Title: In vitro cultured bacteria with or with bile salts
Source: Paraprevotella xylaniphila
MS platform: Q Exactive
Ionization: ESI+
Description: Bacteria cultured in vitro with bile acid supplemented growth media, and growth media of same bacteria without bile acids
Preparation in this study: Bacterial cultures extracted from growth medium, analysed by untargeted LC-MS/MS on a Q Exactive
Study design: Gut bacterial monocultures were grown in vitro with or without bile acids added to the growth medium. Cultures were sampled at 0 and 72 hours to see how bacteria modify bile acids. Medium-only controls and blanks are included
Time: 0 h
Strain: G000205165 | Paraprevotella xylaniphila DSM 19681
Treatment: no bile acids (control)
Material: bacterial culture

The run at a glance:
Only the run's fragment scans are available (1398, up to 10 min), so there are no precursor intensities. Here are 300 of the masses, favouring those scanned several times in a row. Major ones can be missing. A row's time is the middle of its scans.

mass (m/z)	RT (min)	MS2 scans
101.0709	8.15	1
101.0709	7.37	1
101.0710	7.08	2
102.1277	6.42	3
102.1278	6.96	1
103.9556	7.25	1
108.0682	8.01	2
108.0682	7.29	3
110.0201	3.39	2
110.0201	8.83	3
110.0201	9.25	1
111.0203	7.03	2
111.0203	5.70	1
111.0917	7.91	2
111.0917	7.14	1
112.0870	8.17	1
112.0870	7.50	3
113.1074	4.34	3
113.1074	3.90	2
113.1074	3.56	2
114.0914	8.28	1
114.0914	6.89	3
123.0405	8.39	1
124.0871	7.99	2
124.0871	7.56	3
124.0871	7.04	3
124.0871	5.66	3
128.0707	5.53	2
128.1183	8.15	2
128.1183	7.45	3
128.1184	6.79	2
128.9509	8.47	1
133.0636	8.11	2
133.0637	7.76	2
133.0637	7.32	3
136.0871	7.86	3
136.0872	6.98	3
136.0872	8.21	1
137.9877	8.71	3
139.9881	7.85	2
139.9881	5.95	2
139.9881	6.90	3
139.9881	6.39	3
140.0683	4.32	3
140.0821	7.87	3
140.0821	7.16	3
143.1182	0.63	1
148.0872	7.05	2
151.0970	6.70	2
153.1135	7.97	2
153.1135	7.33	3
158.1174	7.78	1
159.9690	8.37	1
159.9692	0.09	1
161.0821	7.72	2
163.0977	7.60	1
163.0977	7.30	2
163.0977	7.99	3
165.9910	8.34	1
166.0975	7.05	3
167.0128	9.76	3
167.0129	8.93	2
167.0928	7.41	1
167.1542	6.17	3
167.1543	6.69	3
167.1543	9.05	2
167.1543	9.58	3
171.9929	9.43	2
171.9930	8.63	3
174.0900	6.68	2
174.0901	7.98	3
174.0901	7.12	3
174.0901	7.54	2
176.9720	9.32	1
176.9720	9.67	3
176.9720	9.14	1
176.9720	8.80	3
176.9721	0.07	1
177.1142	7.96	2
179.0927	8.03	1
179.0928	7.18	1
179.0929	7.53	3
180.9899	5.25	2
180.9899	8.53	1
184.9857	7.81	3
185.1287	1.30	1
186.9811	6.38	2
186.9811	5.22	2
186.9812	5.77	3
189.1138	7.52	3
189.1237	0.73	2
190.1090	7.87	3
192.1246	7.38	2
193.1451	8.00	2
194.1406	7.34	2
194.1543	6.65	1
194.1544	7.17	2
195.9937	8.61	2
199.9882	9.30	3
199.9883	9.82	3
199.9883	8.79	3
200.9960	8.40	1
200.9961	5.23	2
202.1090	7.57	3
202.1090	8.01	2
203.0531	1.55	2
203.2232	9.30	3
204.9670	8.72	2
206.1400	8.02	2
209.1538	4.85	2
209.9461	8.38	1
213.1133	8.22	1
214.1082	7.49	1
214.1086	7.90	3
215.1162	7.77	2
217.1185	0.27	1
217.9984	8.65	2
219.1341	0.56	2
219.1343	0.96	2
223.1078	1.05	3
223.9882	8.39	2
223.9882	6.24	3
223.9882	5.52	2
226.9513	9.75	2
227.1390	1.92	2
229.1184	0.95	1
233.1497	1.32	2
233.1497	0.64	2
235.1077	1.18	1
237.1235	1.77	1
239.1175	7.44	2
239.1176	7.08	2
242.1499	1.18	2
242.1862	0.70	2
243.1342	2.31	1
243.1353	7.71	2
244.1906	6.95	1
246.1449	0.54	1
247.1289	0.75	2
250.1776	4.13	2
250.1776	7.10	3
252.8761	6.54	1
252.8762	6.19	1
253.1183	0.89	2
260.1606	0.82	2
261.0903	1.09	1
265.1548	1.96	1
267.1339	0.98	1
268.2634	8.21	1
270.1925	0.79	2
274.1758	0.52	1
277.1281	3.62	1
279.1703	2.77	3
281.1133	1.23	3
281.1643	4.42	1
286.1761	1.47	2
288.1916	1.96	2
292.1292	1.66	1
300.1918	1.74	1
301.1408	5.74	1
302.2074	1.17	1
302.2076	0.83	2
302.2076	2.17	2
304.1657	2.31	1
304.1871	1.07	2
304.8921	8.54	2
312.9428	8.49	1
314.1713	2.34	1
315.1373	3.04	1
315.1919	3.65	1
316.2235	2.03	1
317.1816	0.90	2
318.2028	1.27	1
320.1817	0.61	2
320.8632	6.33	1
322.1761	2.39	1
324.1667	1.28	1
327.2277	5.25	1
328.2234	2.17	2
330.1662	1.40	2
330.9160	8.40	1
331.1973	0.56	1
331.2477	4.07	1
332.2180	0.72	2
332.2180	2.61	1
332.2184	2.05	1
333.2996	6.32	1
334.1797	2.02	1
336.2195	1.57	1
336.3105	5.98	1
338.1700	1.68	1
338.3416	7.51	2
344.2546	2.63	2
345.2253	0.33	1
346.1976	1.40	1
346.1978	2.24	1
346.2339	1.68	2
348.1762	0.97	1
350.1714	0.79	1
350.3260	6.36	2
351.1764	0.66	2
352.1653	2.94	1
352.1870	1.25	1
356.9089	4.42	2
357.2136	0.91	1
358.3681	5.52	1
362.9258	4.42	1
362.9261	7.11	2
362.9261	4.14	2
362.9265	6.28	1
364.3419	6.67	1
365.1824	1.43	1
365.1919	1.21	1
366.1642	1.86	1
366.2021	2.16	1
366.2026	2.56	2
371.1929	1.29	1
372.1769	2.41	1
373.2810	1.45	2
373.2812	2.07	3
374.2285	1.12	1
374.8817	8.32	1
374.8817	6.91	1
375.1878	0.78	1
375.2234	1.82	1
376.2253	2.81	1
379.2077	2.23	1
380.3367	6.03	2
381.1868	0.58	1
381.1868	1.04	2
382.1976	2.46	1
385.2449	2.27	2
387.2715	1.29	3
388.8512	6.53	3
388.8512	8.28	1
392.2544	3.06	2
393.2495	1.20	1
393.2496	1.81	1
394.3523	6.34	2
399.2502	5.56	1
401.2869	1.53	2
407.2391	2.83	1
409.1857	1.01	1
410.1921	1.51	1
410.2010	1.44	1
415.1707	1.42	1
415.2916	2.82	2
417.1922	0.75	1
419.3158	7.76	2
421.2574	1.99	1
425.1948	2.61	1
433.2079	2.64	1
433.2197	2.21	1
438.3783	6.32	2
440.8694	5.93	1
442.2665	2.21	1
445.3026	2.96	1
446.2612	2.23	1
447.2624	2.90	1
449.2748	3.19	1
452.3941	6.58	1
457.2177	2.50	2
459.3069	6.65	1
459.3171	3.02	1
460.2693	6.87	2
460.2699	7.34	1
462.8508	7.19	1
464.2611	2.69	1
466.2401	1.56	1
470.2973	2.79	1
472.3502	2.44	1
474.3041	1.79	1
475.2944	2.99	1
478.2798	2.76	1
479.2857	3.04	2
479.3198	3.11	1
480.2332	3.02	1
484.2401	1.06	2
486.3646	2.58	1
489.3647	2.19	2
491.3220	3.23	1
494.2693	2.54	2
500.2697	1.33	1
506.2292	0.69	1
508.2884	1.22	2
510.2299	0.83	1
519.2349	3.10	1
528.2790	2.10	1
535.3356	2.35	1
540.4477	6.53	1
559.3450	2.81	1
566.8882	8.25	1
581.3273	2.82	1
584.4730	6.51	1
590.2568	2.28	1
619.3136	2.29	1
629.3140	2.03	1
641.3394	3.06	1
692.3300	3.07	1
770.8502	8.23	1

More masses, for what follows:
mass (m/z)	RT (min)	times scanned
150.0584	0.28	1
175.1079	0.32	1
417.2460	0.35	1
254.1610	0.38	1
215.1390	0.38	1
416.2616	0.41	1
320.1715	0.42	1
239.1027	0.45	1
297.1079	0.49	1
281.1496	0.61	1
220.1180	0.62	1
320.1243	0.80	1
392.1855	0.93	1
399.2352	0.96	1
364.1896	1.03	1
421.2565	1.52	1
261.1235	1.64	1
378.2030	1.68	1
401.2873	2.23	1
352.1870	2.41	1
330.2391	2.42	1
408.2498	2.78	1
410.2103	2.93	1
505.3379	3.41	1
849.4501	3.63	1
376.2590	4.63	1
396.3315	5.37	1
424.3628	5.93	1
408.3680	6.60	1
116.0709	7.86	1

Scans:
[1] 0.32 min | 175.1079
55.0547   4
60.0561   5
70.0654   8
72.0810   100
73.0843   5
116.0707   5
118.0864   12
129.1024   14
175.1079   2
Likely Gly-Val, CC(C)C(NC(=O)CN)C(=O)O or a close isomer (C7H14N2O3, [M+H]+).
Fragment ions:
55.0547: C4H7+
70.0654: C4H8N+
72.0810: C4H10N+
116.0707: C5H10NO2+ (C2H5NO lost)
118.0864: C5H12NO2+ (C2H3NO lost)
129.1024: C6H13N2O+ (CH2O2 lost)
175.1079: C7H15N2O3+ precursor

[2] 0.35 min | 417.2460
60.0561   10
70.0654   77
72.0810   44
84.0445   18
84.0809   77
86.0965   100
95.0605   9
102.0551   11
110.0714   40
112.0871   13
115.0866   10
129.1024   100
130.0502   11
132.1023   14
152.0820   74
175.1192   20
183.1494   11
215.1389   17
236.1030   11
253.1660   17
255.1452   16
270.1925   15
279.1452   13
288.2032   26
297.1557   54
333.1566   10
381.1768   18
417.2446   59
Tentatively Ile-Arg-Glu, CCC(C)C(N)C(=O)NC(CCCN=C(N)N)C(=O)NC(CCC(=O)O)C(=O)O or a related isomer (C17H32N6O6, [M+H]+).
Fragment ions:
70.0654: C4H8N+
72.0810: C4H10N+
84.0445: C4H6NO+
84.0809: C5H10N+
86.0965: C5H12N+
95.0605: C5H7N2+
102.0551: C4H8NO2+
110.0714: C5H8N3+
112.0871: C5H10N3+
115.0866: C5H11N2O+
129.1024: C6H13N2O+
130.0502: C5H8NO3+
132.1023: C6H14NO2+
152.0820: C7H10N3O+
175.1192: C6H15N4O2+
183.1494: C10H19N2O+
215.1389: C10H19N2O3+
253.1660: C12H21N4O2+
255.1452: C11H19N4O3+
270.1925: C12H24N5O2+
288.2032: C12H26N5O3+
297.1557: C13H21N4O4+
417.2446: C17H33N6O6+ precursor

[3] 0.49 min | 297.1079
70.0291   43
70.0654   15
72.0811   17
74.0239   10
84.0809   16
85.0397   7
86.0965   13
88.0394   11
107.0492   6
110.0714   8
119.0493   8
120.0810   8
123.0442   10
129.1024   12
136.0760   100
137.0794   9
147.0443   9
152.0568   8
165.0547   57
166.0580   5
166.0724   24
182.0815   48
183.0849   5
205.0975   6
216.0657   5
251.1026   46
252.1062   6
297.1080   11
Tentatively NC(CC(=O)NC(Cc1ccc(O)cc1)C(=O)O)C(=O)O (C13H16N2O6, [M+H]+).
Candidates for C13H16N2O6 [M+H]+, with the chance of each:
NC(CC(=O)NC(Cc1ccc(O)cc1)C(=O)O)C(=O)O, p=0.61
Aspartyltyrosine, NC(CC(=O)O)C(=O)NC(Cc1ccc(O)cc1)C(=O)O, p=0.09
something else, p=0.30
Fragment ions:
70.0291: C3H4NO+
70.0654: C4H8N+
72.0811: C4H10N+
74.0239: C2H4NO2+
84.0809: C5H10N+
85.0397: C3H5N2O+
86.0965: C5H12N+
88.0394: C3H6NO2+
107.0492: C7H7O+
119.0493: C8H7O+
120.0810: C8H10N+
123.0442: C7H7O2+
129.1024: C6H13N2O+
136.0760: C8H10NO+
147.0443: C9H7O2+
165.0547: C9H9O3+
182.0815: C9H12NO3+
205.0975: C11H13N2O2+ (C2H4O4 lost)
216.0657: C12H10NO3+
251.1026: C12H15N2O4+ (CH2O2 lost)
297.1080: C13H17N2O6+ precursor

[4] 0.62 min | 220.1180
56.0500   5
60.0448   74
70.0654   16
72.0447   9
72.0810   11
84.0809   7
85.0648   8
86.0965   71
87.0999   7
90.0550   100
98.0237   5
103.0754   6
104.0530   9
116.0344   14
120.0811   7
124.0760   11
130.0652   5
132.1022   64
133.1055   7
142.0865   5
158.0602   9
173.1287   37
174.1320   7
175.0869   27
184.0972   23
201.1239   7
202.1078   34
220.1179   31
[M+H]+ of C9H17NO5, probably pantothenic acid, CC(C)(CO)C(O)C(=O)NCCC(=O)O.
Candidates for C9H17NO5 [M+H]+, with the chance of each:
pantothenic acid, CC(C)(CO)C(O)C(=O)NCCC(=O)O, p=0.82
something else, p=0.18
Fragment ions:
56.0500: C3H6N+
60.0448: C2H6NO+
70.0654: C4H8N+
72.0447: C3H6NO+
72.0810: C4H10N+
84.0809: C5H10N+
85.0648: C5H9O+
86.0965: C5H12N+
90.0550: C3H8NO2+
98.0237: C4H4NO2+
103.0754: C5H11O2+ (piece *C(O)C(C)(C)CO)
116.0344: C4H6NO3+ (piece *C(=O)NCCC(=O)O)
120.0811: C8H10N+
124.0760: C7H10NO+
130.0652: C9H8N+
132.1022: C6H14NO2+ (C3H4O3 lost)
142.0865: C7H12NO2+ (C2H6O3 lost)
184.0972: C9H14NO3+ (2 H2O lost)
202.1078: C9H16NO4+ (H2O lost)
220.1179: C9H18NO5+ precursor

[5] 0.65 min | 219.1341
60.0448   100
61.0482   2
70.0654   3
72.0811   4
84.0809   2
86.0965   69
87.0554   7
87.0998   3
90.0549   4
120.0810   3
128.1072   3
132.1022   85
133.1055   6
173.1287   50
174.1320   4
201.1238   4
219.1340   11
Serylleucine, C9H18N2O4, [M+H]+, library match (level 2). SMILES OC(=O)C(CC(C)C)NC(=O)C(N)CO Regioisomers cannot be ruled out by MS2.
Fragment ions:
60.0448: C2H6NO+
70.0654: C4H8N+
72.0811: C4H10N+
86.0965: C5H12N+
87.0554: C3H7N2O+
90.0549: C3H8NO2+
128.1072: C7H14NO+ (C2H5NO3 lost)
132.1022: C6H14NO2+ (C3H5NO2 lost)
173.1287: C8H17N2O2+ (CH2O2 lost)
201.1238: C9H17N2O3+ (H2O lost)
219.1340: C9H19N2O4+ precursor

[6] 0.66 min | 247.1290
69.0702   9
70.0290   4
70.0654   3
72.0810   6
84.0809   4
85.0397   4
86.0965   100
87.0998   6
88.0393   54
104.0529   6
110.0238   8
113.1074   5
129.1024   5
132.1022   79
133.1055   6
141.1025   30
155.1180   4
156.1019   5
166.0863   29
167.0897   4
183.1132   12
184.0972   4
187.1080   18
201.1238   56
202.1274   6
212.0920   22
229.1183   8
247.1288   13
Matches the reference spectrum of aspartylleucine. Formula C10H18N2O5, ion [M+H]+, structure CC(C)CC(NC(=O)C(N)CC(=O)O)C(=O)O. Isomers are not excluded.
Fragment ions:
69.0702: C5H9+
70.0290: C3H4NO+
70.0654: C4H8N+
72.0810: C4H10N+
84.0809: C5H10N+
85.0397: C3H5N2O+
86.0965: C5H12N+
88.0393: C3H6NO2+
110.0238: C5H4NO2+
113.1074: C6H13N2+
129.1024: C6H13N2O+
132.1022: C6H14NO2+
141.1025: C7H13N2O+
155.1180: C8H15N2O+ (C2H4O4 lost)
156.1019: C8H14NO2+ (C2H5NO3 lost)
166.0863: C9H12NO2+
183.1132: C9H15N2O2+ (CH2O2 + H2O lost)
184.0972: C9H14NO3+ (CH5NO2 lost)
187.1080: C8H15N2O3+ (C2H4O2 lost)
201.1238: C9H17N2O3+ (CH2O2 lost)
212.0920: C10H14NO4+ (H2O + NH3 lost)
229.1183: C10H17N2O4+ (H2O lost)
247.1288: C10H19N2O5+ precursor

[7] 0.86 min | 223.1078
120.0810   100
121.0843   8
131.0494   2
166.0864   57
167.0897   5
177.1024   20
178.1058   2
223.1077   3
C11H14N2O3, seen as [M+H]+. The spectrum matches Glycyl-L-phenylalanine, NCC(=O)NC(Cc1ccccc1)C(=O)O (MSI level 2).
Fragment ions:
120.0810: C8H10N+ phenylalanine immonium
131.0494: C9H7O+ (C2H8N2O2 lost)
166.0864: C9H12NO2+ (piece *NC(Cc1ccccc1)C(=O)O)
177.1024: C10H13N2O+ (CH2O2 lost)
223.1077: C11H15N2O3+ precursor

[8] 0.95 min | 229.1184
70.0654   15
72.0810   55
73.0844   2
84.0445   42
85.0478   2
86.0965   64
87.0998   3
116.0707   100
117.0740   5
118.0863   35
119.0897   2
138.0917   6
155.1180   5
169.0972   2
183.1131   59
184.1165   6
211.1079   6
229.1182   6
Pyroglutamylvaline, C10H16N2O4, [M+H]+, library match (level 2). SMILES CC(C)C(NC(=O)C1CCC(=O)N1)C(=O)O Regioisomers cannot be ruled out by MS2.
Fragment ions:
70.0654: C4H8N+ pyrrolinium (proline/pyrrolidine immonium)
72.0810: C4H10N+ valine immonium
84.0445: C4H6NO+ (piece *C1CCC(=O)N1)
86.0965: C5H12N+
116.0707: C5H10NO2+
118.0863: C5H12NO2+
138.0917: C8H12NO+ (C2H5NO3 lost)
155.1180: C8H15N2O+ (C2H2O3 lost)
183.1131: C9H15N2O2+ (CH2O2 lost)
211.1079: C10H15N2O3+ (H2O lost)
229.1182: C10H17N2O4+ precursor

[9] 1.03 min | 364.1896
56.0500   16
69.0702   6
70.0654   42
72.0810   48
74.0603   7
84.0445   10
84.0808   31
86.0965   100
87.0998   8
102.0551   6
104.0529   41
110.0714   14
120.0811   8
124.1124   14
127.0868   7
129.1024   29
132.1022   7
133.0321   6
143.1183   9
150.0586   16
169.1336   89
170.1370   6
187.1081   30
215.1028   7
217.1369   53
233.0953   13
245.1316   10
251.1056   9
Tentatively Leu-Thr-Met, CSCCC(NC(=O)C(NC(=O)C(N)CC(C)C)C(C)O)C(=O)O or a related isomer (C15H29N3O5S, [M+H]+).
Fragment ions:
56.0500: C3H6N+
69.0702: C5H9+
70.0654: C4H8N+
72.0810: C4H10N+
74.0603: C3H8NO+
84.0445: C4H6NO+
84.0808: C5H10N+
86.0965: C5H12N+
102.0551: C4H8NO2+
104.0529: C4H10NS+
110.0714: C5H8N3+
120.0811: C8H10N+
124.1124: C8H14N+
127.0868: C6H11N2O+
129.1024: C6H13N2O+
132.1022: C6H14NO2+
133.0321: C5H9O2S+
143.1183: C7H15N2O+
150.0586: C5H12NO2S+
169.1336: C9H17N2O+
187.1081: C8H15N2O3+
215.1028: C9H15N2O4+
217.1369: C10H21N2OS+
233.0953: C9H17N2O3S+
245.1316: C11H21N2O2S+
251.1056: C9H19N2O4S+

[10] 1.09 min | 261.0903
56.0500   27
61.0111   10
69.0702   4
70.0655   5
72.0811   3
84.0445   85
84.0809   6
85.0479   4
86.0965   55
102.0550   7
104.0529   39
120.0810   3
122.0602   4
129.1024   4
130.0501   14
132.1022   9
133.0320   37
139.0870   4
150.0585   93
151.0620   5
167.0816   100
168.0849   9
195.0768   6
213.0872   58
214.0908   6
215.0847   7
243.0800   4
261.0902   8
[M+H]+ of PyroGlu-Met (C10H16N2O4S); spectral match. N(C(=O)C1CCC(=O)N1)C(CCSC)C(=O)O.
Fragment ions:
84.0445: C4H6NO+ (piece *C1CCC(=O)N1)
84.0809: C5H10N+
86.0965: C5H12N+
102.0550: C4H8NO2+
104.0529: C4H10NS+
120.0810: C8H10N+
122.0602: C7H8NO+
129.1024: C6H13N2O+
130.0501: C5H8NO3+
132.1022: C6H14NO2+
133.0320: C5H9O2S+ (piece *C(CCSC)C(=O)O)
139.0870: C7H11N2O+
150.0585: C5H12NO2S+ (piece *NC(CCSC)C(=O)O)
167.0816: C8H11N2O2+ (C2H6O2S lost)
195.0768: C9H11N2O3+
213.0872: C9H13N2O4+ (CH4S lost)
215.0847: C9H15N2O2S+ (CH2O2 lost)
243.0800: C10H15N2O3S+ (H2O lost)
261.0902: C10H17N2O4S+ precursor

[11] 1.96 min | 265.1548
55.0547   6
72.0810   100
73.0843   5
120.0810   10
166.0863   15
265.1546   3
Neutral formula C14H20N2O3 ([M+H]+); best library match Valylphenylalanine, SMILES CC(C)C(N)C(=O)NC(Cc1ccccc1)C(=O)O.
Fragment ions:
55.0547: C4H7+
72.0810: C4H10N+ valine immonium
120.0810: C8H10N+ phenylalanine immonium
166.0863: C9H12NO2+ (piece *NC(Cc1ccccc1)C(=O)O)
265.1546: C14H21N2O3+ precursor

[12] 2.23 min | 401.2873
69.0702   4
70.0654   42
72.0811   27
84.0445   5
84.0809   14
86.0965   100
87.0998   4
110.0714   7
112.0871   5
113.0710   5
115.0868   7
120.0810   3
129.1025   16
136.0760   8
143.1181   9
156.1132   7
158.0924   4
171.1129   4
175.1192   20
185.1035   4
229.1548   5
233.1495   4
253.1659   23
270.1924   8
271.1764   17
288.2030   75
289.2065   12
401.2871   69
Tentatively Ile-Arg-Leu, CCC(C)C(N)C(=O)NC(CCCN=C(N)N)C(=O)NC(CC(C)C)C(=O)O or a related isomer (C18H36N6O4, [M+H]+).
Fragment ions:
70.0654: C4H8N+
72.0811: C4H10N+
84.0445: C4H6NO+
84.0809: C5H10N+
86.0965: C5H12N+
110.0714: C5H8N3+
112.0871: C5H10N3+
113.0710: C5H9N2O+
115.0868: C5H11N2O+
129.1025: C6H13N2O+
136.0760: C8H10NO+
143.1181: C7H15N2O+
156.1132: C7H14N3O+
158.0924: C6H12N3O2+
175.1192: C6H15N4O2+
229.1548: C11H21N2O3+
253.1659: C12H21N4O2+
270.1924: C12H24N5O2+
271.1764: C12H23N4O3+
288.2030: C12H26N5O3+
401.2871: C18H37N6O4+ precursor

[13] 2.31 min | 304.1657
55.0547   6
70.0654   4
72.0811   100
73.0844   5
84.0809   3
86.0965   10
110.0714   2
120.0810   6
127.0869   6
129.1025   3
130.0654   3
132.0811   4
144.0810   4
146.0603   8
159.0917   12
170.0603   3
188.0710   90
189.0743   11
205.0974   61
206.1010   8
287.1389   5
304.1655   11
[M+H]+ of Val-trp (C16H21N3O3); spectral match. CC(C)C(N)C(=O)NC(Cc1c[nH]c2ccccc12)C(=O)O.
Fragment ions:
55.0547: C4H7+
70.0654: C4H8N+
72.0811: C4H10N+ valine immonium
84.0809: C5H10N+
86.0965: C5H12N+
110.0714: C5H8N3+
120.0810: C8H10N+
127.0869: C6H11N2O+
129.1025: C6H13N2O+
130.0654: C9H8N+ indolylmethyl (quinolinium)
132.0811: C9H10N+ (piece *Cc1c[nH]c2ccccc12)
144.0810: C10H10N+
146.0603: C9H8NO+
159.0917: C10H11N2+ tryptophan immonium
170.0603: C11H8NO+
188.0710: C11H10NO2+ (piece *C(Cc1c[nH]c2ccccc12)C(=O)O)
205.0974: C11H13N2O2+ (piece *NC(Cc1c[nH]c2ccccc12)C(=O)O)
287.1389: C16H19N2O3+ (NH3 lost)
304.1655: C16H22N3O3+ precursor

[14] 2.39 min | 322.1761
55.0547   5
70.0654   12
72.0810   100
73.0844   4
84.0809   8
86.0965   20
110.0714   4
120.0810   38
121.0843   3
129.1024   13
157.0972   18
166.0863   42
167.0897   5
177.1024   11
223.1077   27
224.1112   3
Tentatively Val-Gly-Phe, CC(C)C(N)C(=O)NCC(=O)NC(Cc1ccccc1)C(=O)O or a related isomer (C16H23N3O4, [M+H]+). Class: Polypeptides.
Fragment ions:
55.0547: C4H7+
70.0654: C4H8N+
72.0810: C4H10N+
84.0809: C5H10N+
86.0965: C5H12N+
120.0810: C8H10N+
129.1024: C6H13N2O+
157.0972: C7H13N2O2+
166.0863: C9H12NO2+
177.1024: C10H13N2O+
223.1077: C11H15N2O3+ (C5H9NO lost)

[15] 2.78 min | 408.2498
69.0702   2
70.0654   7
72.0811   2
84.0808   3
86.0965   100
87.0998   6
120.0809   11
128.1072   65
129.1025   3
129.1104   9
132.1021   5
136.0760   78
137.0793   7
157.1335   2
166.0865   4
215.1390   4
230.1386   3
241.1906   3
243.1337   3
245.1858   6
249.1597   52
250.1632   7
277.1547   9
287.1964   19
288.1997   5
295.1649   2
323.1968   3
Tentatively Tyr-Leu-Ile, CCC(C)C(NC(=O)C(CC(C)C)NC(=O)C(N)Cc1ccc(O)cc1)C(=O)O or a related isomer (C21H33N3O5, [M+H]+).
Fragment ions:
70.0654: C4H8N+
86.0965: C5H12N+
120.0809: C8H10N+
128.1072: C7H14NO+
132.1021: C6H14NO2+
136.0760: C8H10NO+
166.0865: C9H12NO2+
215.1390: C10H19N2O3+
245.1858: C12H25N2O3+
249.1597: C14H21N2O2+
277.1547: C15H21N2O3+
287.1964: C14H27N2O4+

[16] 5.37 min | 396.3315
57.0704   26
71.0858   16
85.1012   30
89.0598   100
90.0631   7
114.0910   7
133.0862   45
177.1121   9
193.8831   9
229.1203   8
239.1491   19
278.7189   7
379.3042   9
Tentatively 2-[2-[2-[2-(2-decoxyethoxy)ethoxy]ethoxy]ethoxy]ethanol, CCCCCCCCCCOCCOCCOCCOCCOCCO or a related isomer (C20H42O6, [M+NH4]+).
Fragment ions:
57.0704: C4H9+
71.0858: C5H11+
85.1012: C6H13+
89.0598: C4H9O2+
133.0862: C6H13O3+
177.1121: C8H17O4+
239.1491: C10H23O6+

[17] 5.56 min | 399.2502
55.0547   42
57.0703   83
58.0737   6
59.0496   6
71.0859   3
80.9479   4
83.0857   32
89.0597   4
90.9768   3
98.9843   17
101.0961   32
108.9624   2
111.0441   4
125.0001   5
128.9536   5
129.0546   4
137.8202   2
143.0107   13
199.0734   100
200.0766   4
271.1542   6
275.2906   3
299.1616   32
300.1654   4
[M+H]+ of C18H39O7P: Tri(butoxyethyl)phosphate, CCCCOCCOP(=O)(OCCOCCCC)OCCOCCCC.
Candidates for C18H39O7P [M+H]+, with the chance of each:
Tri(butoxyethyl)phosphate, CCCCOCCOP(=O)(OCCOCCCC)OCCOCCCC, p=0.96
something else, p=0.04
Fragment ions:
55.0547: C4H7+
57.0703: C4H9+ (piece *CCCC)
59.0496: C3H7O+
83.0857: C6H11+
98.9843: H4O4P+
101.0961: C6H13O+ (piece *CCOCCCC)
125.0001: C2H6O4P+
129.0546: C6H9O3+
143.0107: C2H8O5P+
199.0734: C6H16O5P+
299.1616: C12H28O6P+ (piece *OP(=O)(OCCOCCCC)OCCOCCCC)

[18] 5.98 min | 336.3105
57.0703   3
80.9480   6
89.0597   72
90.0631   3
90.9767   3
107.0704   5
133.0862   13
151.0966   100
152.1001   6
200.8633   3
Likely Triethylene Glycol Monododecyl Ether, CCCCCCCCCCCCOCCOCCOCCO or a close isomer (C18H38O4, [M+NH4]+).
Fragment ions:
107.0704: C4H11O3+
151.0966: C6H15O4+

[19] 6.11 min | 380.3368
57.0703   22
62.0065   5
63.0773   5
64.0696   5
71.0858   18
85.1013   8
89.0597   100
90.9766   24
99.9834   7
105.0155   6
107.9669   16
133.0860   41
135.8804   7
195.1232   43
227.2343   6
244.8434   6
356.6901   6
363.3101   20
Likely 3,6,9,12-Tetraoxatetracosan-1-ol, CCCCCCCCCCCCOCCOCCOCCOCCO or a close isomer (C20H42O5, [M+NH4]+).
Fragment ions:
57.0703: C4H9+
71.0858: C5H11+
85.1013: C6H13+
195.1232: C8H19O5+
363.3101: C20H43O5+ (NH3 lost)

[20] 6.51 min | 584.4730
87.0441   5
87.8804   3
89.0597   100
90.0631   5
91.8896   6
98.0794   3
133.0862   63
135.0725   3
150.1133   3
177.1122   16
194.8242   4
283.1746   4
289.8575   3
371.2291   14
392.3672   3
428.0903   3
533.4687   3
Tentatively CCCCCCCCCCCCCCOCCOCCOCCOCCOCCOCCOCCOCCO or a related isomer (C30H62O9, [M+NH4]+). Class: Organooxygen compounds.
Fragment ions:
87.0441: C4H7O2+
89.0597: C4H9O2+
133.0862: C6H13O3+
177.1122: C8H17O4+
283.1746: C12H27O7+
371.2291: C16H35O9+

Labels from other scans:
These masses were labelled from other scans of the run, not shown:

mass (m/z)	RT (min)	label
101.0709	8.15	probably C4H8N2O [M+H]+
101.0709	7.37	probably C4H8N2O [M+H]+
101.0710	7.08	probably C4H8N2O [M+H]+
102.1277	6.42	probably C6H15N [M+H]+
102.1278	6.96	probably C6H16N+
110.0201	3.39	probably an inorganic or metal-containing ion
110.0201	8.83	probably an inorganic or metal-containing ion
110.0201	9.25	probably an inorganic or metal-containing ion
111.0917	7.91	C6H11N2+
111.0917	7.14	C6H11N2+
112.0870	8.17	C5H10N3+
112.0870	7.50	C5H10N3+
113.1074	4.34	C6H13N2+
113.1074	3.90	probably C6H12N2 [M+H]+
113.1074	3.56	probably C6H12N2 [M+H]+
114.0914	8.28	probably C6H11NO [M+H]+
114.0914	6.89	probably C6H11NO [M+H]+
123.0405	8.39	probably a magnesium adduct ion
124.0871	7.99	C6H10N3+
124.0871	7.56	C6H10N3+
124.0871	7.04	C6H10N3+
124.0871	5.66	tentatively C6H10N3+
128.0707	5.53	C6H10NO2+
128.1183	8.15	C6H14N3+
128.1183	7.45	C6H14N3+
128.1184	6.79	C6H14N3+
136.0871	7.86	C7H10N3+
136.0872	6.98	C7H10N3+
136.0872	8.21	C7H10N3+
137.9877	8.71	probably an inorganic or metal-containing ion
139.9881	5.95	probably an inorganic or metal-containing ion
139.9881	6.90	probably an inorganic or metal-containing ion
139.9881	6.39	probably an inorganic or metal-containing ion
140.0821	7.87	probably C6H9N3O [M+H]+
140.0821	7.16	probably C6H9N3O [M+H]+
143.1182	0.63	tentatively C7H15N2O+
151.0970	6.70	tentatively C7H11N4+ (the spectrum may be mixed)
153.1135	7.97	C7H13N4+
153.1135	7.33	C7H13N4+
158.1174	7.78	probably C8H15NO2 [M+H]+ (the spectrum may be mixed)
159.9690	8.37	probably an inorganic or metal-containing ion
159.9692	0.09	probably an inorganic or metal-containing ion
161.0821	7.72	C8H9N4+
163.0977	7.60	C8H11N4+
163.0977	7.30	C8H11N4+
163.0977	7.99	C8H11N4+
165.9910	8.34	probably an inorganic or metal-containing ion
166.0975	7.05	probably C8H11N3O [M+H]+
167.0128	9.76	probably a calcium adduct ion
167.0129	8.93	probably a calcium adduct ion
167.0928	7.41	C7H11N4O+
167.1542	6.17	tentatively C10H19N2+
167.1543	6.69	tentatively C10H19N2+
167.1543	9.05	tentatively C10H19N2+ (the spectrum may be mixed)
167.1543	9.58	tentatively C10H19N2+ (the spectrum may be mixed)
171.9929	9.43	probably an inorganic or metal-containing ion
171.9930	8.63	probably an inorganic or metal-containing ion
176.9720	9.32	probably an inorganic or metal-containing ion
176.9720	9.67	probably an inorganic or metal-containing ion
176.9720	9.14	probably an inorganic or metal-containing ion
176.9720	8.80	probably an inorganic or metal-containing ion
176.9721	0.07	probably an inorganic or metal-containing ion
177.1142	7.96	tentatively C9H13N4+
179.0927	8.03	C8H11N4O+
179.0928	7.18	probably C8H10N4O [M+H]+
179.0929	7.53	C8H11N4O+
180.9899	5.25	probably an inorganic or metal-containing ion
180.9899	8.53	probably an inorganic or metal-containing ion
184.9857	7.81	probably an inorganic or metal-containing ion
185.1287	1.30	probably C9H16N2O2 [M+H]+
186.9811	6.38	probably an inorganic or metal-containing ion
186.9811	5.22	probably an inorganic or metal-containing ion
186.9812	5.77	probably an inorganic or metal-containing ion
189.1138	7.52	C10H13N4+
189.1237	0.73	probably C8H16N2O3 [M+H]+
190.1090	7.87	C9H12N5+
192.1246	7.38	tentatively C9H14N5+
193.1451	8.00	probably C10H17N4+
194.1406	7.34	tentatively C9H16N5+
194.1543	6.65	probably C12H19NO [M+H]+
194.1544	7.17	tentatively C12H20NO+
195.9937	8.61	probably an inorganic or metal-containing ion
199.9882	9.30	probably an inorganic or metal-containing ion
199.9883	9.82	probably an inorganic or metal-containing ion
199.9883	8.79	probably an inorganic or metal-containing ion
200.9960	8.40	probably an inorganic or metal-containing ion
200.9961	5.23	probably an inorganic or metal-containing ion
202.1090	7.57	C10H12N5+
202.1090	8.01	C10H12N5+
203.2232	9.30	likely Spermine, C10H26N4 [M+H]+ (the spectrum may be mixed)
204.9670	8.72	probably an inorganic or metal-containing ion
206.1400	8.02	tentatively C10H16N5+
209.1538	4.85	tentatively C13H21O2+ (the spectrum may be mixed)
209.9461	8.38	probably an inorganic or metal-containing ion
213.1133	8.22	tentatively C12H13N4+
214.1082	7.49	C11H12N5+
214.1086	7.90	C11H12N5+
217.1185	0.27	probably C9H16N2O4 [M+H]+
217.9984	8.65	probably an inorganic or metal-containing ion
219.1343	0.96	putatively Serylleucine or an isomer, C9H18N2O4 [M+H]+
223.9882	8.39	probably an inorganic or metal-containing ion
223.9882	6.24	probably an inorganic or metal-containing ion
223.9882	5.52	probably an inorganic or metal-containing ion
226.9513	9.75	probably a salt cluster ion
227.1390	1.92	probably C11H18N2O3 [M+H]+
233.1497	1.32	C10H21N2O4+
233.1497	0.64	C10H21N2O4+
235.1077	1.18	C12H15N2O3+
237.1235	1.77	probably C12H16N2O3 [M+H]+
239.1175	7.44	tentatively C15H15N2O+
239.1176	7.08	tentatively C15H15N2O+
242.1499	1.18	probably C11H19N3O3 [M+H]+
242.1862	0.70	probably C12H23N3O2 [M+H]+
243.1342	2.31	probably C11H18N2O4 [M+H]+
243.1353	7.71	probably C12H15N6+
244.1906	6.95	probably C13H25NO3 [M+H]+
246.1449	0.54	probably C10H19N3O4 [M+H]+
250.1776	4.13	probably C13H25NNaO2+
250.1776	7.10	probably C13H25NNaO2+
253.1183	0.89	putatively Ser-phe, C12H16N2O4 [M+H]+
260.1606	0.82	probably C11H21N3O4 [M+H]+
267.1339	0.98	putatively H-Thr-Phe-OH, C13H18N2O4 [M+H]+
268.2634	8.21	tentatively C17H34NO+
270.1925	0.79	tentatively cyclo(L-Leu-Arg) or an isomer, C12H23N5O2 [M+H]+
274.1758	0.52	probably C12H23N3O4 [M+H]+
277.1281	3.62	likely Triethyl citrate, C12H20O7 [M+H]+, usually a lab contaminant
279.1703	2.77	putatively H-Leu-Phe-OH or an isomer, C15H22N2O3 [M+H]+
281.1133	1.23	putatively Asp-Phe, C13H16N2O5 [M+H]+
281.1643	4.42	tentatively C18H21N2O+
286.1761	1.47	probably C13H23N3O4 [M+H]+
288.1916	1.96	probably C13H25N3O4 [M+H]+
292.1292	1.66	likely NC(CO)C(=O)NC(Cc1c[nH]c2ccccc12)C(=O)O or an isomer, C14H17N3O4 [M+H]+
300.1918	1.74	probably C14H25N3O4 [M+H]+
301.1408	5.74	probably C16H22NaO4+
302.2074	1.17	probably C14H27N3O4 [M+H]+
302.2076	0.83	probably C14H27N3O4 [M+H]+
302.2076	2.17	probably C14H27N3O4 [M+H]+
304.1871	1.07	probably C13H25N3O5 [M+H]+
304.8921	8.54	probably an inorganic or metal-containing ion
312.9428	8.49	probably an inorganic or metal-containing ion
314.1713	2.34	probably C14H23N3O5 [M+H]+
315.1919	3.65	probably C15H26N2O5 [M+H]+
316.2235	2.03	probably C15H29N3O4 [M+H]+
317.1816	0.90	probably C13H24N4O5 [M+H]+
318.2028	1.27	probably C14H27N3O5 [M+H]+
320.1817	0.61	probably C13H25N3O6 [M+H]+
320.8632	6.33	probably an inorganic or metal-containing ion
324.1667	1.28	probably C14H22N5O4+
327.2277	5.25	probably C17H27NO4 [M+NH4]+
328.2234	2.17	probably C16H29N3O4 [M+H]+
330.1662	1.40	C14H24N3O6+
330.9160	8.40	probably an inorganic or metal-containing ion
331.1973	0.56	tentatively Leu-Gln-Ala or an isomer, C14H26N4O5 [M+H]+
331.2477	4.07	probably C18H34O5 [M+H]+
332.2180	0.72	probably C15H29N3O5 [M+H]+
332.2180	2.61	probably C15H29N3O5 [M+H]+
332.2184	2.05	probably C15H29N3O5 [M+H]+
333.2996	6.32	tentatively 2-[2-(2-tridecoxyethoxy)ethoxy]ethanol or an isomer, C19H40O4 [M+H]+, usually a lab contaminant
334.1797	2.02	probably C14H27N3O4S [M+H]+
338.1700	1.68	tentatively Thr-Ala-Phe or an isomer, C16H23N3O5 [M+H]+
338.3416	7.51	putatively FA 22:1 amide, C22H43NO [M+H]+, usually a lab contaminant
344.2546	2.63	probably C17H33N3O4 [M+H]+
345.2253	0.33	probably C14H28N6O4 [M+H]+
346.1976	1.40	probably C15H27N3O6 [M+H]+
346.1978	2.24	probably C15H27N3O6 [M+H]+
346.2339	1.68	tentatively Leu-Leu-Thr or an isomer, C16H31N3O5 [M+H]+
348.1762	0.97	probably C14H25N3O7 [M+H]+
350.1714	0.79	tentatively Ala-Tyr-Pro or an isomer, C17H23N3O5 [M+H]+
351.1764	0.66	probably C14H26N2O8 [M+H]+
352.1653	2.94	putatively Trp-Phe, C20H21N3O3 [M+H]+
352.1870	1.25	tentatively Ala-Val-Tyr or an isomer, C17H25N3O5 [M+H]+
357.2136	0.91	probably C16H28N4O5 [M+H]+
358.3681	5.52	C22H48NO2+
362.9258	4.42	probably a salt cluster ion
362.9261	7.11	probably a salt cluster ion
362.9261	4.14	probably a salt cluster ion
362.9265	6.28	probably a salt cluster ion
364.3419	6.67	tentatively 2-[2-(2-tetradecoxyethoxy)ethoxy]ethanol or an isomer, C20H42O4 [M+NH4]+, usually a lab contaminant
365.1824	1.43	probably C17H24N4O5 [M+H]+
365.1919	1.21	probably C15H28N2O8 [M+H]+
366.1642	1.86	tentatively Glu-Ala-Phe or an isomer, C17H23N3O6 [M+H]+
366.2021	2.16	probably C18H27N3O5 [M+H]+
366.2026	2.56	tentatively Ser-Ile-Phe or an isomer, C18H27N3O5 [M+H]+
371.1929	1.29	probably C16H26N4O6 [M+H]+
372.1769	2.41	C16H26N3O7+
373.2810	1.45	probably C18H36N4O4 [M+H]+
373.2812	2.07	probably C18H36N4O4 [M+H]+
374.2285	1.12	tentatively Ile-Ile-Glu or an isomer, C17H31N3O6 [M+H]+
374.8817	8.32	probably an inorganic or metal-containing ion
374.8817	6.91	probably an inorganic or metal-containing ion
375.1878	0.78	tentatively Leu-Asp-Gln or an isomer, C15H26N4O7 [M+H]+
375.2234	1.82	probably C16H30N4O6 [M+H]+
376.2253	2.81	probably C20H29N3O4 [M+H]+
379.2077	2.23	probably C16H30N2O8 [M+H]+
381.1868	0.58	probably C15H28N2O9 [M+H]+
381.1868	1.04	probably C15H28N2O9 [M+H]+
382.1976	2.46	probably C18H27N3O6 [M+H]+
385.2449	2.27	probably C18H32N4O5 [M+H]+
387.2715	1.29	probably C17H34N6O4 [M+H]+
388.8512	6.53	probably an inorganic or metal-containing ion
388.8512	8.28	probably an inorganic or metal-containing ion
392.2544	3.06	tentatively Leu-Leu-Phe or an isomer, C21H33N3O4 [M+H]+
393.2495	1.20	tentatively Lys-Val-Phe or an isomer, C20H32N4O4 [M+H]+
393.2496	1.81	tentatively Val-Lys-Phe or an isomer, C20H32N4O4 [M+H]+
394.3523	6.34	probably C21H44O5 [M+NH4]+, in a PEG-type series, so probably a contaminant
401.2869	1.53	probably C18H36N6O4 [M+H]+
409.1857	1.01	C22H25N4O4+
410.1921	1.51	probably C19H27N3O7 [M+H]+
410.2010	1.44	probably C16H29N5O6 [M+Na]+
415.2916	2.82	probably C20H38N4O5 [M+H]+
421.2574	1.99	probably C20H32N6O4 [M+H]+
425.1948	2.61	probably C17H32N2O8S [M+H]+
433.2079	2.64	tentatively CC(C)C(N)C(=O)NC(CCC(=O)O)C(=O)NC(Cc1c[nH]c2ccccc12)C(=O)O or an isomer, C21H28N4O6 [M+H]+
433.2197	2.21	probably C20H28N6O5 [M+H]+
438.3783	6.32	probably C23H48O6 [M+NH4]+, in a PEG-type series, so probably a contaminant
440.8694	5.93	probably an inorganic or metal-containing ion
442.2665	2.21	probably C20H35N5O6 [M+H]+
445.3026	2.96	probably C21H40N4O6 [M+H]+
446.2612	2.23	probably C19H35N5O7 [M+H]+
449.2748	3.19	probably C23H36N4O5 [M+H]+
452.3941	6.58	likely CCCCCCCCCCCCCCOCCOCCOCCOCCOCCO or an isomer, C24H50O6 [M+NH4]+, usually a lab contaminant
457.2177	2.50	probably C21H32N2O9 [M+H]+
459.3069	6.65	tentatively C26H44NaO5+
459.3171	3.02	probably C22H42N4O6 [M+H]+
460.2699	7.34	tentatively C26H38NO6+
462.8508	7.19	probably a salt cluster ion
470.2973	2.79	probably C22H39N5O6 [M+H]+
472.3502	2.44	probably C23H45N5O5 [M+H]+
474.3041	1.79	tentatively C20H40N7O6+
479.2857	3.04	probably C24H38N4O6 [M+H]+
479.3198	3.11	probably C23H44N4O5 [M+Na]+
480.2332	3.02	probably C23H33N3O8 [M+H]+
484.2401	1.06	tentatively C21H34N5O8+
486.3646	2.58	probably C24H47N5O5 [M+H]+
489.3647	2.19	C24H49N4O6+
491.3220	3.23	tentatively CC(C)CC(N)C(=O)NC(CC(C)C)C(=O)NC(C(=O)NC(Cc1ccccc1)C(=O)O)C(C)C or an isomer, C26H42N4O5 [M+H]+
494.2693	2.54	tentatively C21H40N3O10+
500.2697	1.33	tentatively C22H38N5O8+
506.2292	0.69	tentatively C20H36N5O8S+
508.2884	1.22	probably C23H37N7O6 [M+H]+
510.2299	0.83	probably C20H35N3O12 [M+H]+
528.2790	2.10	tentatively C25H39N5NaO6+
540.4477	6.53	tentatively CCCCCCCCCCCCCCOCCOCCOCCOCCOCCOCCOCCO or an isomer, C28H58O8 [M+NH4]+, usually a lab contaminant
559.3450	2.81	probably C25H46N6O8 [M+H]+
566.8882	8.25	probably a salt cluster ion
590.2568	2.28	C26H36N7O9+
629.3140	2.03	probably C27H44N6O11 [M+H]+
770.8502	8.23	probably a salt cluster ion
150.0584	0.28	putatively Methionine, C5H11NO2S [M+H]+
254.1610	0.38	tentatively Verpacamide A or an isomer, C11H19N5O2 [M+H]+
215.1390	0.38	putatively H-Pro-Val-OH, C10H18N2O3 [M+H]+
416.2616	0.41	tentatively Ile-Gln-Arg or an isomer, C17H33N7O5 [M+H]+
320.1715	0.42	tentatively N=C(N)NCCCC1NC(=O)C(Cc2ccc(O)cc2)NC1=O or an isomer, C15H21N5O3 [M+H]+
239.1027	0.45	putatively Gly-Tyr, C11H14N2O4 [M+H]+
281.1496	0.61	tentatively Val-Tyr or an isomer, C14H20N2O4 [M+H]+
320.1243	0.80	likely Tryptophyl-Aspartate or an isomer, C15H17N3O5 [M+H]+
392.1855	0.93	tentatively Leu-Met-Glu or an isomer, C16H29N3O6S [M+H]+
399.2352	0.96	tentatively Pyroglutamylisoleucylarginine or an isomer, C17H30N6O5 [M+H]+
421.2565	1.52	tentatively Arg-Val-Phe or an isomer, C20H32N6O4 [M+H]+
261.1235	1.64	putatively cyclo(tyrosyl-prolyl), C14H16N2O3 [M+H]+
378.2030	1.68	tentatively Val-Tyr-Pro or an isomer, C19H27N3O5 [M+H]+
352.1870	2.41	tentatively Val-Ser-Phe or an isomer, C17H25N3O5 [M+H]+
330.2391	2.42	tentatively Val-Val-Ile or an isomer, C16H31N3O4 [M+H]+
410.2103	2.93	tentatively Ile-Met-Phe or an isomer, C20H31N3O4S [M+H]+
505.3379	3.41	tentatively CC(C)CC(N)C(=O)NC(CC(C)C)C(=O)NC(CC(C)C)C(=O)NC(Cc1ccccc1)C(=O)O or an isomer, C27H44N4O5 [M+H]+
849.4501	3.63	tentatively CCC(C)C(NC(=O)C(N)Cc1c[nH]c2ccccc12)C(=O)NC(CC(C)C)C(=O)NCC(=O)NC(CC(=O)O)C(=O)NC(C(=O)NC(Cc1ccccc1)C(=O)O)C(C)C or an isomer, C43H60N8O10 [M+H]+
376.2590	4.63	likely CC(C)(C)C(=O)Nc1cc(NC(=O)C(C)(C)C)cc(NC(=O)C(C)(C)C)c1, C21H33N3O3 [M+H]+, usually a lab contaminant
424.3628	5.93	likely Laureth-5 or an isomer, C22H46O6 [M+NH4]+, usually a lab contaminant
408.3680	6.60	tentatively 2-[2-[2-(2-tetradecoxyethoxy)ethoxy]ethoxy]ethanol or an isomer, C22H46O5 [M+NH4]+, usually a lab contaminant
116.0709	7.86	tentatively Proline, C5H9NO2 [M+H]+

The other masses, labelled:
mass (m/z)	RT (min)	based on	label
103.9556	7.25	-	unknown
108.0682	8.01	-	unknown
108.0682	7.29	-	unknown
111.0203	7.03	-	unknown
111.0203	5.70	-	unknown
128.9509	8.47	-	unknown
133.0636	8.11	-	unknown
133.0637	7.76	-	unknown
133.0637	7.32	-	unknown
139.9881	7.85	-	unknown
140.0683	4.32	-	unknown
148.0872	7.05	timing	probably [M+H-H2O]+ of the molecule that gives 166.0975 (C8H11N3O)
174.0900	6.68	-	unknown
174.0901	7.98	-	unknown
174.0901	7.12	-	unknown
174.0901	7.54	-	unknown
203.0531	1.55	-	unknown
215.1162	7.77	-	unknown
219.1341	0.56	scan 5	putatively Serylleucine or an isomer, C9H18N2O4 [M+H]+
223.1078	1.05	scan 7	putatively Glycyl-L-phenylalanine, C11H14N2O3 [M+H]+
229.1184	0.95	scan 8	putatively Pyroglutamylvaline, C10H16N2O4 [M+H]+
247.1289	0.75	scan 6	putatively aspartylleucine or an isomer, C10H18N2O5 [M+H]+
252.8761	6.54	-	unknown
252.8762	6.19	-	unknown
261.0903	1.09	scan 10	putatively PyroGlu-Met, C10H16N2O4S [M+H]+
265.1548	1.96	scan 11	putatively Valylphenylalanine, C14H20N2O3 [M+H]+
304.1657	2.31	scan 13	putatively Val-trp, C16H21N3O3 [M+H]+
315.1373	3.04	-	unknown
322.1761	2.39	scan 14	tentatively Val-Gly-Phe or an isomer, C16H23N3O4 [M+H]+
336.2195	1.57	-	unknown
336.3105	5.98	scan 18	likely Triethylene Glycol Monododecyl Ether or an isomer, C18H38O4 [M+NH4]+, usually a lab contaminant
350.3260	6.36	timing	probably [M+NH4]+ of the molecule that gives 333.2996 (tentatively 2-[2-(2-tridecoxyethoxy)ethoxy]ethanol or an isomer), usually a lab contaminant
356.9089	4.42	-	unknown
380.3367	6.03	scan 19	likely 3,6,9,12-Tetraoxatetracosan-1-ol or an isomer, C20H42O5 [M+NH4]+, usually a lab contaminant
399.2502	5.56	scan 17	Tri(butoxyethyl)phosphate, C18H39O7P [M+H]+, usually a lab contaminant
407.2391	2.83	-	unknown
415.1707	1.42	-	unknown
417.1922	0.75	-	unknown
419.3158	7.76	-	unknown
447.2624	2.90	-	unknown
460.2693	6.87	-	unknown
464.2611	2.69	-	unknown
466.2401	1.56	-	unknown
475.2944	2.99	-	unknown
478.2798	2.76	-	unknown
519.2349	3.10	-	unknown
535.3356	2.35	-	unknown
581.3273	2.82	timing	probably [M+Na]+ of the molecule that gives 559.3450 (C25H46N6O8)
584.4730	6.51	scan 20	tentatively CCCCCCCCCCCCCCOCCOCCOCCOCCOCCOCCOCCOCCO or an isomer, C30H62O9 [M+NH4]+, usually a lab contaminant
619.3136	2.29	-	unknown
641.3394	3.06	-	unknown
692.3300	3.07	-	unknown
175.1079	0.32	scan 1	likely Gly-Val or an isomer, C7H14N2O3 [M+H]+
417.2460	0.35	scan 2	tentatively Ile-Arg-Glu or an isomer, C17H32N6O6 [M+H]+
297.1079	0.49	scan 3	tentatively NC(CC(=O)NC(Cc1ccc(O)cc1)C(=O)O)C(=O)O, C13H16N2O6 [M+H]+
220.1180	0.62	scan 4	likely pantothenic acid, C9H17NO5 [M+H]+
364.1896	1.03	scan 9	tentatively Leu-Thr-Met or an isomer, C15H29N3O5S [M+H]+
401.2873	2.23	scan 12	tentatively Ile-Arg-Leu or an isomer, C18H36N6O4 [M+H]+
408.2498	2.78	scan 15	tentatively Tyr-Leu-Ile or an isomer, C21H33N3O5 [M+H]+
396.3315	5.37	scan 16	tentatively 2-[2-[2-[2-(2-decoxyethoxy)ethoxy]ethoxy]ethoxy]ethanol or an isomer, C20H42O6 [M+NH4]+, usually a lab contaminant

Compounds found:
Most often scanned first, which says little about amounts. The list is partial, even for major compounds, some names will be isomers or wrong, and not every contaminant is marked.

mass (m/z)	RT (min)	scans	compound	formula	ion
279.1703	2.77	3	putatively H-Leu-Phe-OH or an isomer	C15H22N2O3	[M+H]+
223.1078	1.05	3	putatively Glycyl-L-phenylalanine	C11H14N2O3	[M+H]+
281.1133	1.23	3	putatively Asp-Phe	C13H16N2O5	[M+H]+
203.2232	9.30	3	likely Spermine (the spectrum may be mixed)	C10H26N4	[M+H]+
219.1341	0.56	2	putatively Serylleucine or an isomer	C9H18N2O4	[M+H]+
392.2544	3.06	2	tentatively Leu-Leu-Phe or an isomer	C21H33N3O4	[M+H]+
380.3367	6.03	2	likely 3,6,9,12-Tetraoxatetracosan-1-ol or an isomer, usually a lab contaminant	C20H42O5	[M+NH4]+
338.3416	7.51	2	putatively FA 22:1 amide, usually a lab contaminant	C22H43NO	[M+H]+
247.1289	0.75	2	putatively aspartylleucine or an isomer	C10H18N2O5	[M+H]+
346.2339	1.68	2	tentatively Leu-Leu-Thr or an isomer	C16H31N3O5	[M+H]+
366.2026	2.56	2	tentatively Ser-Ile-Phe or an isomer	C18H27N3O5	[M+H]+
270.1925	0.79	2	tentatively cyclo(L-Leu-Arg) or an isomer	C12H23N5O2	[M+H]+
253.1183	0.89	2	putatively Ser-phe	C12H16N2O4	[M+H]+
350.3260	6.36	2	tentatively 2-[2-(2-tridecoxyethoxy)ethoxy]ethanol or an isomer, usually a lab contaminant	C19H40O4	probably [M+NH4]+
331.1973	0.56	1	tentatively Leu-Gln-Ala or an isomer	C14H26N4O5	[M+H]+
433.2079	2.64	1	tentatively CC(C)C(N)C(=O)NC(CCC(=O)O)C(=O)NC(Cc1c[nH]c2ccccc12)C(=O)O or an isomer	C21H28N4O6	[M+H]+
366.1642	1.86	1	tentatively Glu-Ala-Phe or an isomer	C17H23N3O6	[M+H]+
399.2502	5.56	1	Tri(butoxyethyl)phosphate, usually a lab contaminant	C18H39O7P	[M+H]+
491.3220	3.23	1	tentatively CC(C)CC(N)C(=O)NC(CC(C)C)C(=O)NC(C(=O)NC(Cc1ccccc1)C(=O)O)C(C)C or an isomer	C26H42N4O5	[M+H]+
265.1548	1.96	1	putatively Valylphenylalanine	C14H20N2O3	[M+H]+
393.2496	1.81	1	tentatively Val-Lys-Phe or an isomer	C20H32N4O4	[M+H]+
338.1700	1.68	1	tentatively Thr-Ala-Phe or an isomer	C16H23N3O5	[M+H]+
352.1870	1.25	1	tentatively Ala-Val-Tyr or an isomer	C17H25N3O5	[M+H]+
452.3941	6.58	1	likely CCCCCCCCCCCCCCOCCOCCOCCOCCOCCO or an isomer, usually a lab contaminant	C24H50O6	[M+NH4]+
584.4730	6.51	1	tentatively CCCCCCCCCCCCCCOCCOCCOCCOCCOCCOCCOCCOCCO or an isomer, usually a lab contaminant	C30H62O9	[M+NH4]+
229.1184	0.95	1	putatively Pyroglutamylvaline	C10H16N2O4	[M+H]+
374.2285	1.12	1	tentatively Ile-Ile-Glu or an isomer	C17H31N3O6	[M+H]+
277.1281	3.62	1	likely Triethyl citrate, usually a lab contaminant	C12H20O7	[M+H]+
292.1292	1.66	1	likely NC(CO)C(=O)NC(Cc1c[nH]c2ccccc12)C(=O)O or an isomer	C14H17N3O4	[M+H]+
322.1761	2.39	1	tentatively Val-Gly-Phe or an isomer	C16H23N3O4	[M+H]+
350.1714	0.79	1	tentatively Ala-Tyr-Pro or an isomer	C17H23N3O5	[M+H]+
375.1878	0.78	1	tentatively Leu-Asp-Gln or an isomer	C15H26N4O7	[M+H]+
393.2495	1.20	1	tentatively Lys-Val-Phe or an isomer	C20H32N4O4	[M+H]+
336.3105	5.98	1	likely Triethylene Glycol Monododecyl Ether or an isomer, usually a lab contaminant	C18H38O4	[M+NH4]+
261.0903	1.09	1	putatively PyroGlu-Met	C10H16N2O4S	[M+H]+
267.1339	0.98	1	putatively H-Thr-Phe-OH	C13H18N2O4	[M+H]+
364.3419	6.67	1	tentatively 2-[2-(2-tetradecoxyethoxy)ethoxy]ethanol or an isomer, usually a lab contaminant	C20H42O4	[M+NH4]+
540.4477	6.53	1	tentatively CCCCCCCCCCCCCCOCCOCCOCCOCCOCCOCCOCCO or an isomer, usually a lab contaminant	C28H58O8	[M+NH4]+
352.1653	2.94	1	putatively Trp-Phe	C20H21N3O3	[M+H]+
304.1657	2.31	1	putatively Val-trp	C16H21N3O3	[M+H]+
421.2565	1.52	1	tentatively Arg-Val-Phe or an isomer	C20H32N6O4	[M+H]+
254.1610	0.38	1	tentatively Verpacamide A or an isomer	C11H19N5O2	[M+H]+
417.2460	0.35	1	tentatively Ile-Arg-Glu or an isomer	C17H32N6O6	[M+H]+
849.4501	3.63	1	tentatively CCC(C)C(NC(=O)C(N)Cc1c[nH]c2ccccc12)C(=O)NC(CC(C)C)C(=O)NCC(=O)NC(CC(=O)O)C(=O)NC(C(=O)NC(Cc1ccccc1)C(=O)O)C(C)C or an isomer	C43H60N8O10	[M+H]+
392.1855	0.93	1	tentatively Leu-Met-Glu or an isomer	C16H29N3O6S	[M+H]+
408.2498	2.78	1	tentatively Tyr-Leu-Ile or an isomer	C21H33N3O5	[M+H]+
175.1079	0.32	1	likely Gly-Val or an isomer	C7H14N2O3	[M+H]+
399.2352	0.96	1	tentatively Pyroglutamylisoleucylarginine or an isomer	C17H30N6O5	[M+H]+
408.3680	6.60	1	tentatively 2-[2-[2-(2-tetradecoxyethoxy)ethoxy]ethoxy]ethanol or an isomer, usually a lab contaminant	C22H46O5	[M+NH4]+
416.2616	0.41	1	tentatively Ile-Gln-Arg or an isomer	C17H33N7O5	[M+H]+
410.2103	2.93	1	tentatively Ile-Met-Phe or an isomer	C20H31N3O4S	[M+H]+
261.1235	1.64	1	putatively cyclo(tyrosyl-prolyl)	C14H16N2O3	[M+H]+
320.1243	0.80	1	likely Tryptophyl-Aspartate or an isomer	C15H17N3O5	[M+H]+
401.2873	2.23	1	tentatively Ile-Arg-Leu or an isomer	C18H36N6O4	[M+H]+
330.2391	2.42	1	tentatively Val-Val-Ile or an isomer	C16H31N3O4	[M+H]+
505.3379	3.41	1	tentatively CC(C)CC(N)C(=O)NC(CC(C)C)C(=O)NC(CC(C)C)C(=O)NC(Cc1ccccc1)C(=O)O or an isomer	C27H44N4O5	[M+H]+
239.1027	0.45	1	putatively Gly-Tyr	C11H14N2O4	[M+H]+
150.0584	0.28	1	putatively Methionine	C5H11NO2S	[M+H]+
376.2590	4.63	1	likely CC(C)(C)C(=O)Nc1cc(NC(=O)C(C)(C)C)cc(NC(=O)C(C)(C)C)c1, usually a lab contaminant	C21H33N3O3	[M+H]+
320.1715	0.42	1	tentatively N=C(N)NCCCC1NC(=O)C(Cc2ccc(O)cc2)NC1=O or an isomer	C15H21N5O3	[M+H]+
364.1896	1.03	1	tentatively Leu-Thr-Met or an isomer	C15H29N3O5S	[M+H]+
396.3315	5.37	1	tentatively 2-[2-[2-[2-(2-decoxyethoxy)ethoxy]ethoxy]ethoxy]ethanol or an isomer, usually a lab contaminant	C20H42O6	[M+NH4]+
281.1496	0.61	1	tentatively Val-Tyr or an isomer	C14H20N2O4	[M+H]+
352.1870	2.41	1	tentatively Val-Ser-Phe or an isomer	C17H25N3O5	[M+H]+
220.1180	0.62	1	likely pantothenic acid	C9H17NO5	[M+H]+
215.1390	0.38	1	putatively H-Pro-Val-OH	C10H18N2O3	[M+H]+
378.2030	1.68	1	tentatively Val-Tyr-Pro or an isomer	C19H27N3O5	[M+H]+
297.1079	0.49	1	tentatively NC(CC(=O)NC(Cc1ccc(O)cc1)C(=O)O)C(=O)O	C13H16N2O6	[M+H]+
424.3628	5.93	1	likely Laureth-5 or an isomer, usually a lab contaminant	C22H46O6	[M+NH4]+
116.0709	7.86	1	tentatively Proline	C5H9NO2	[M+H]+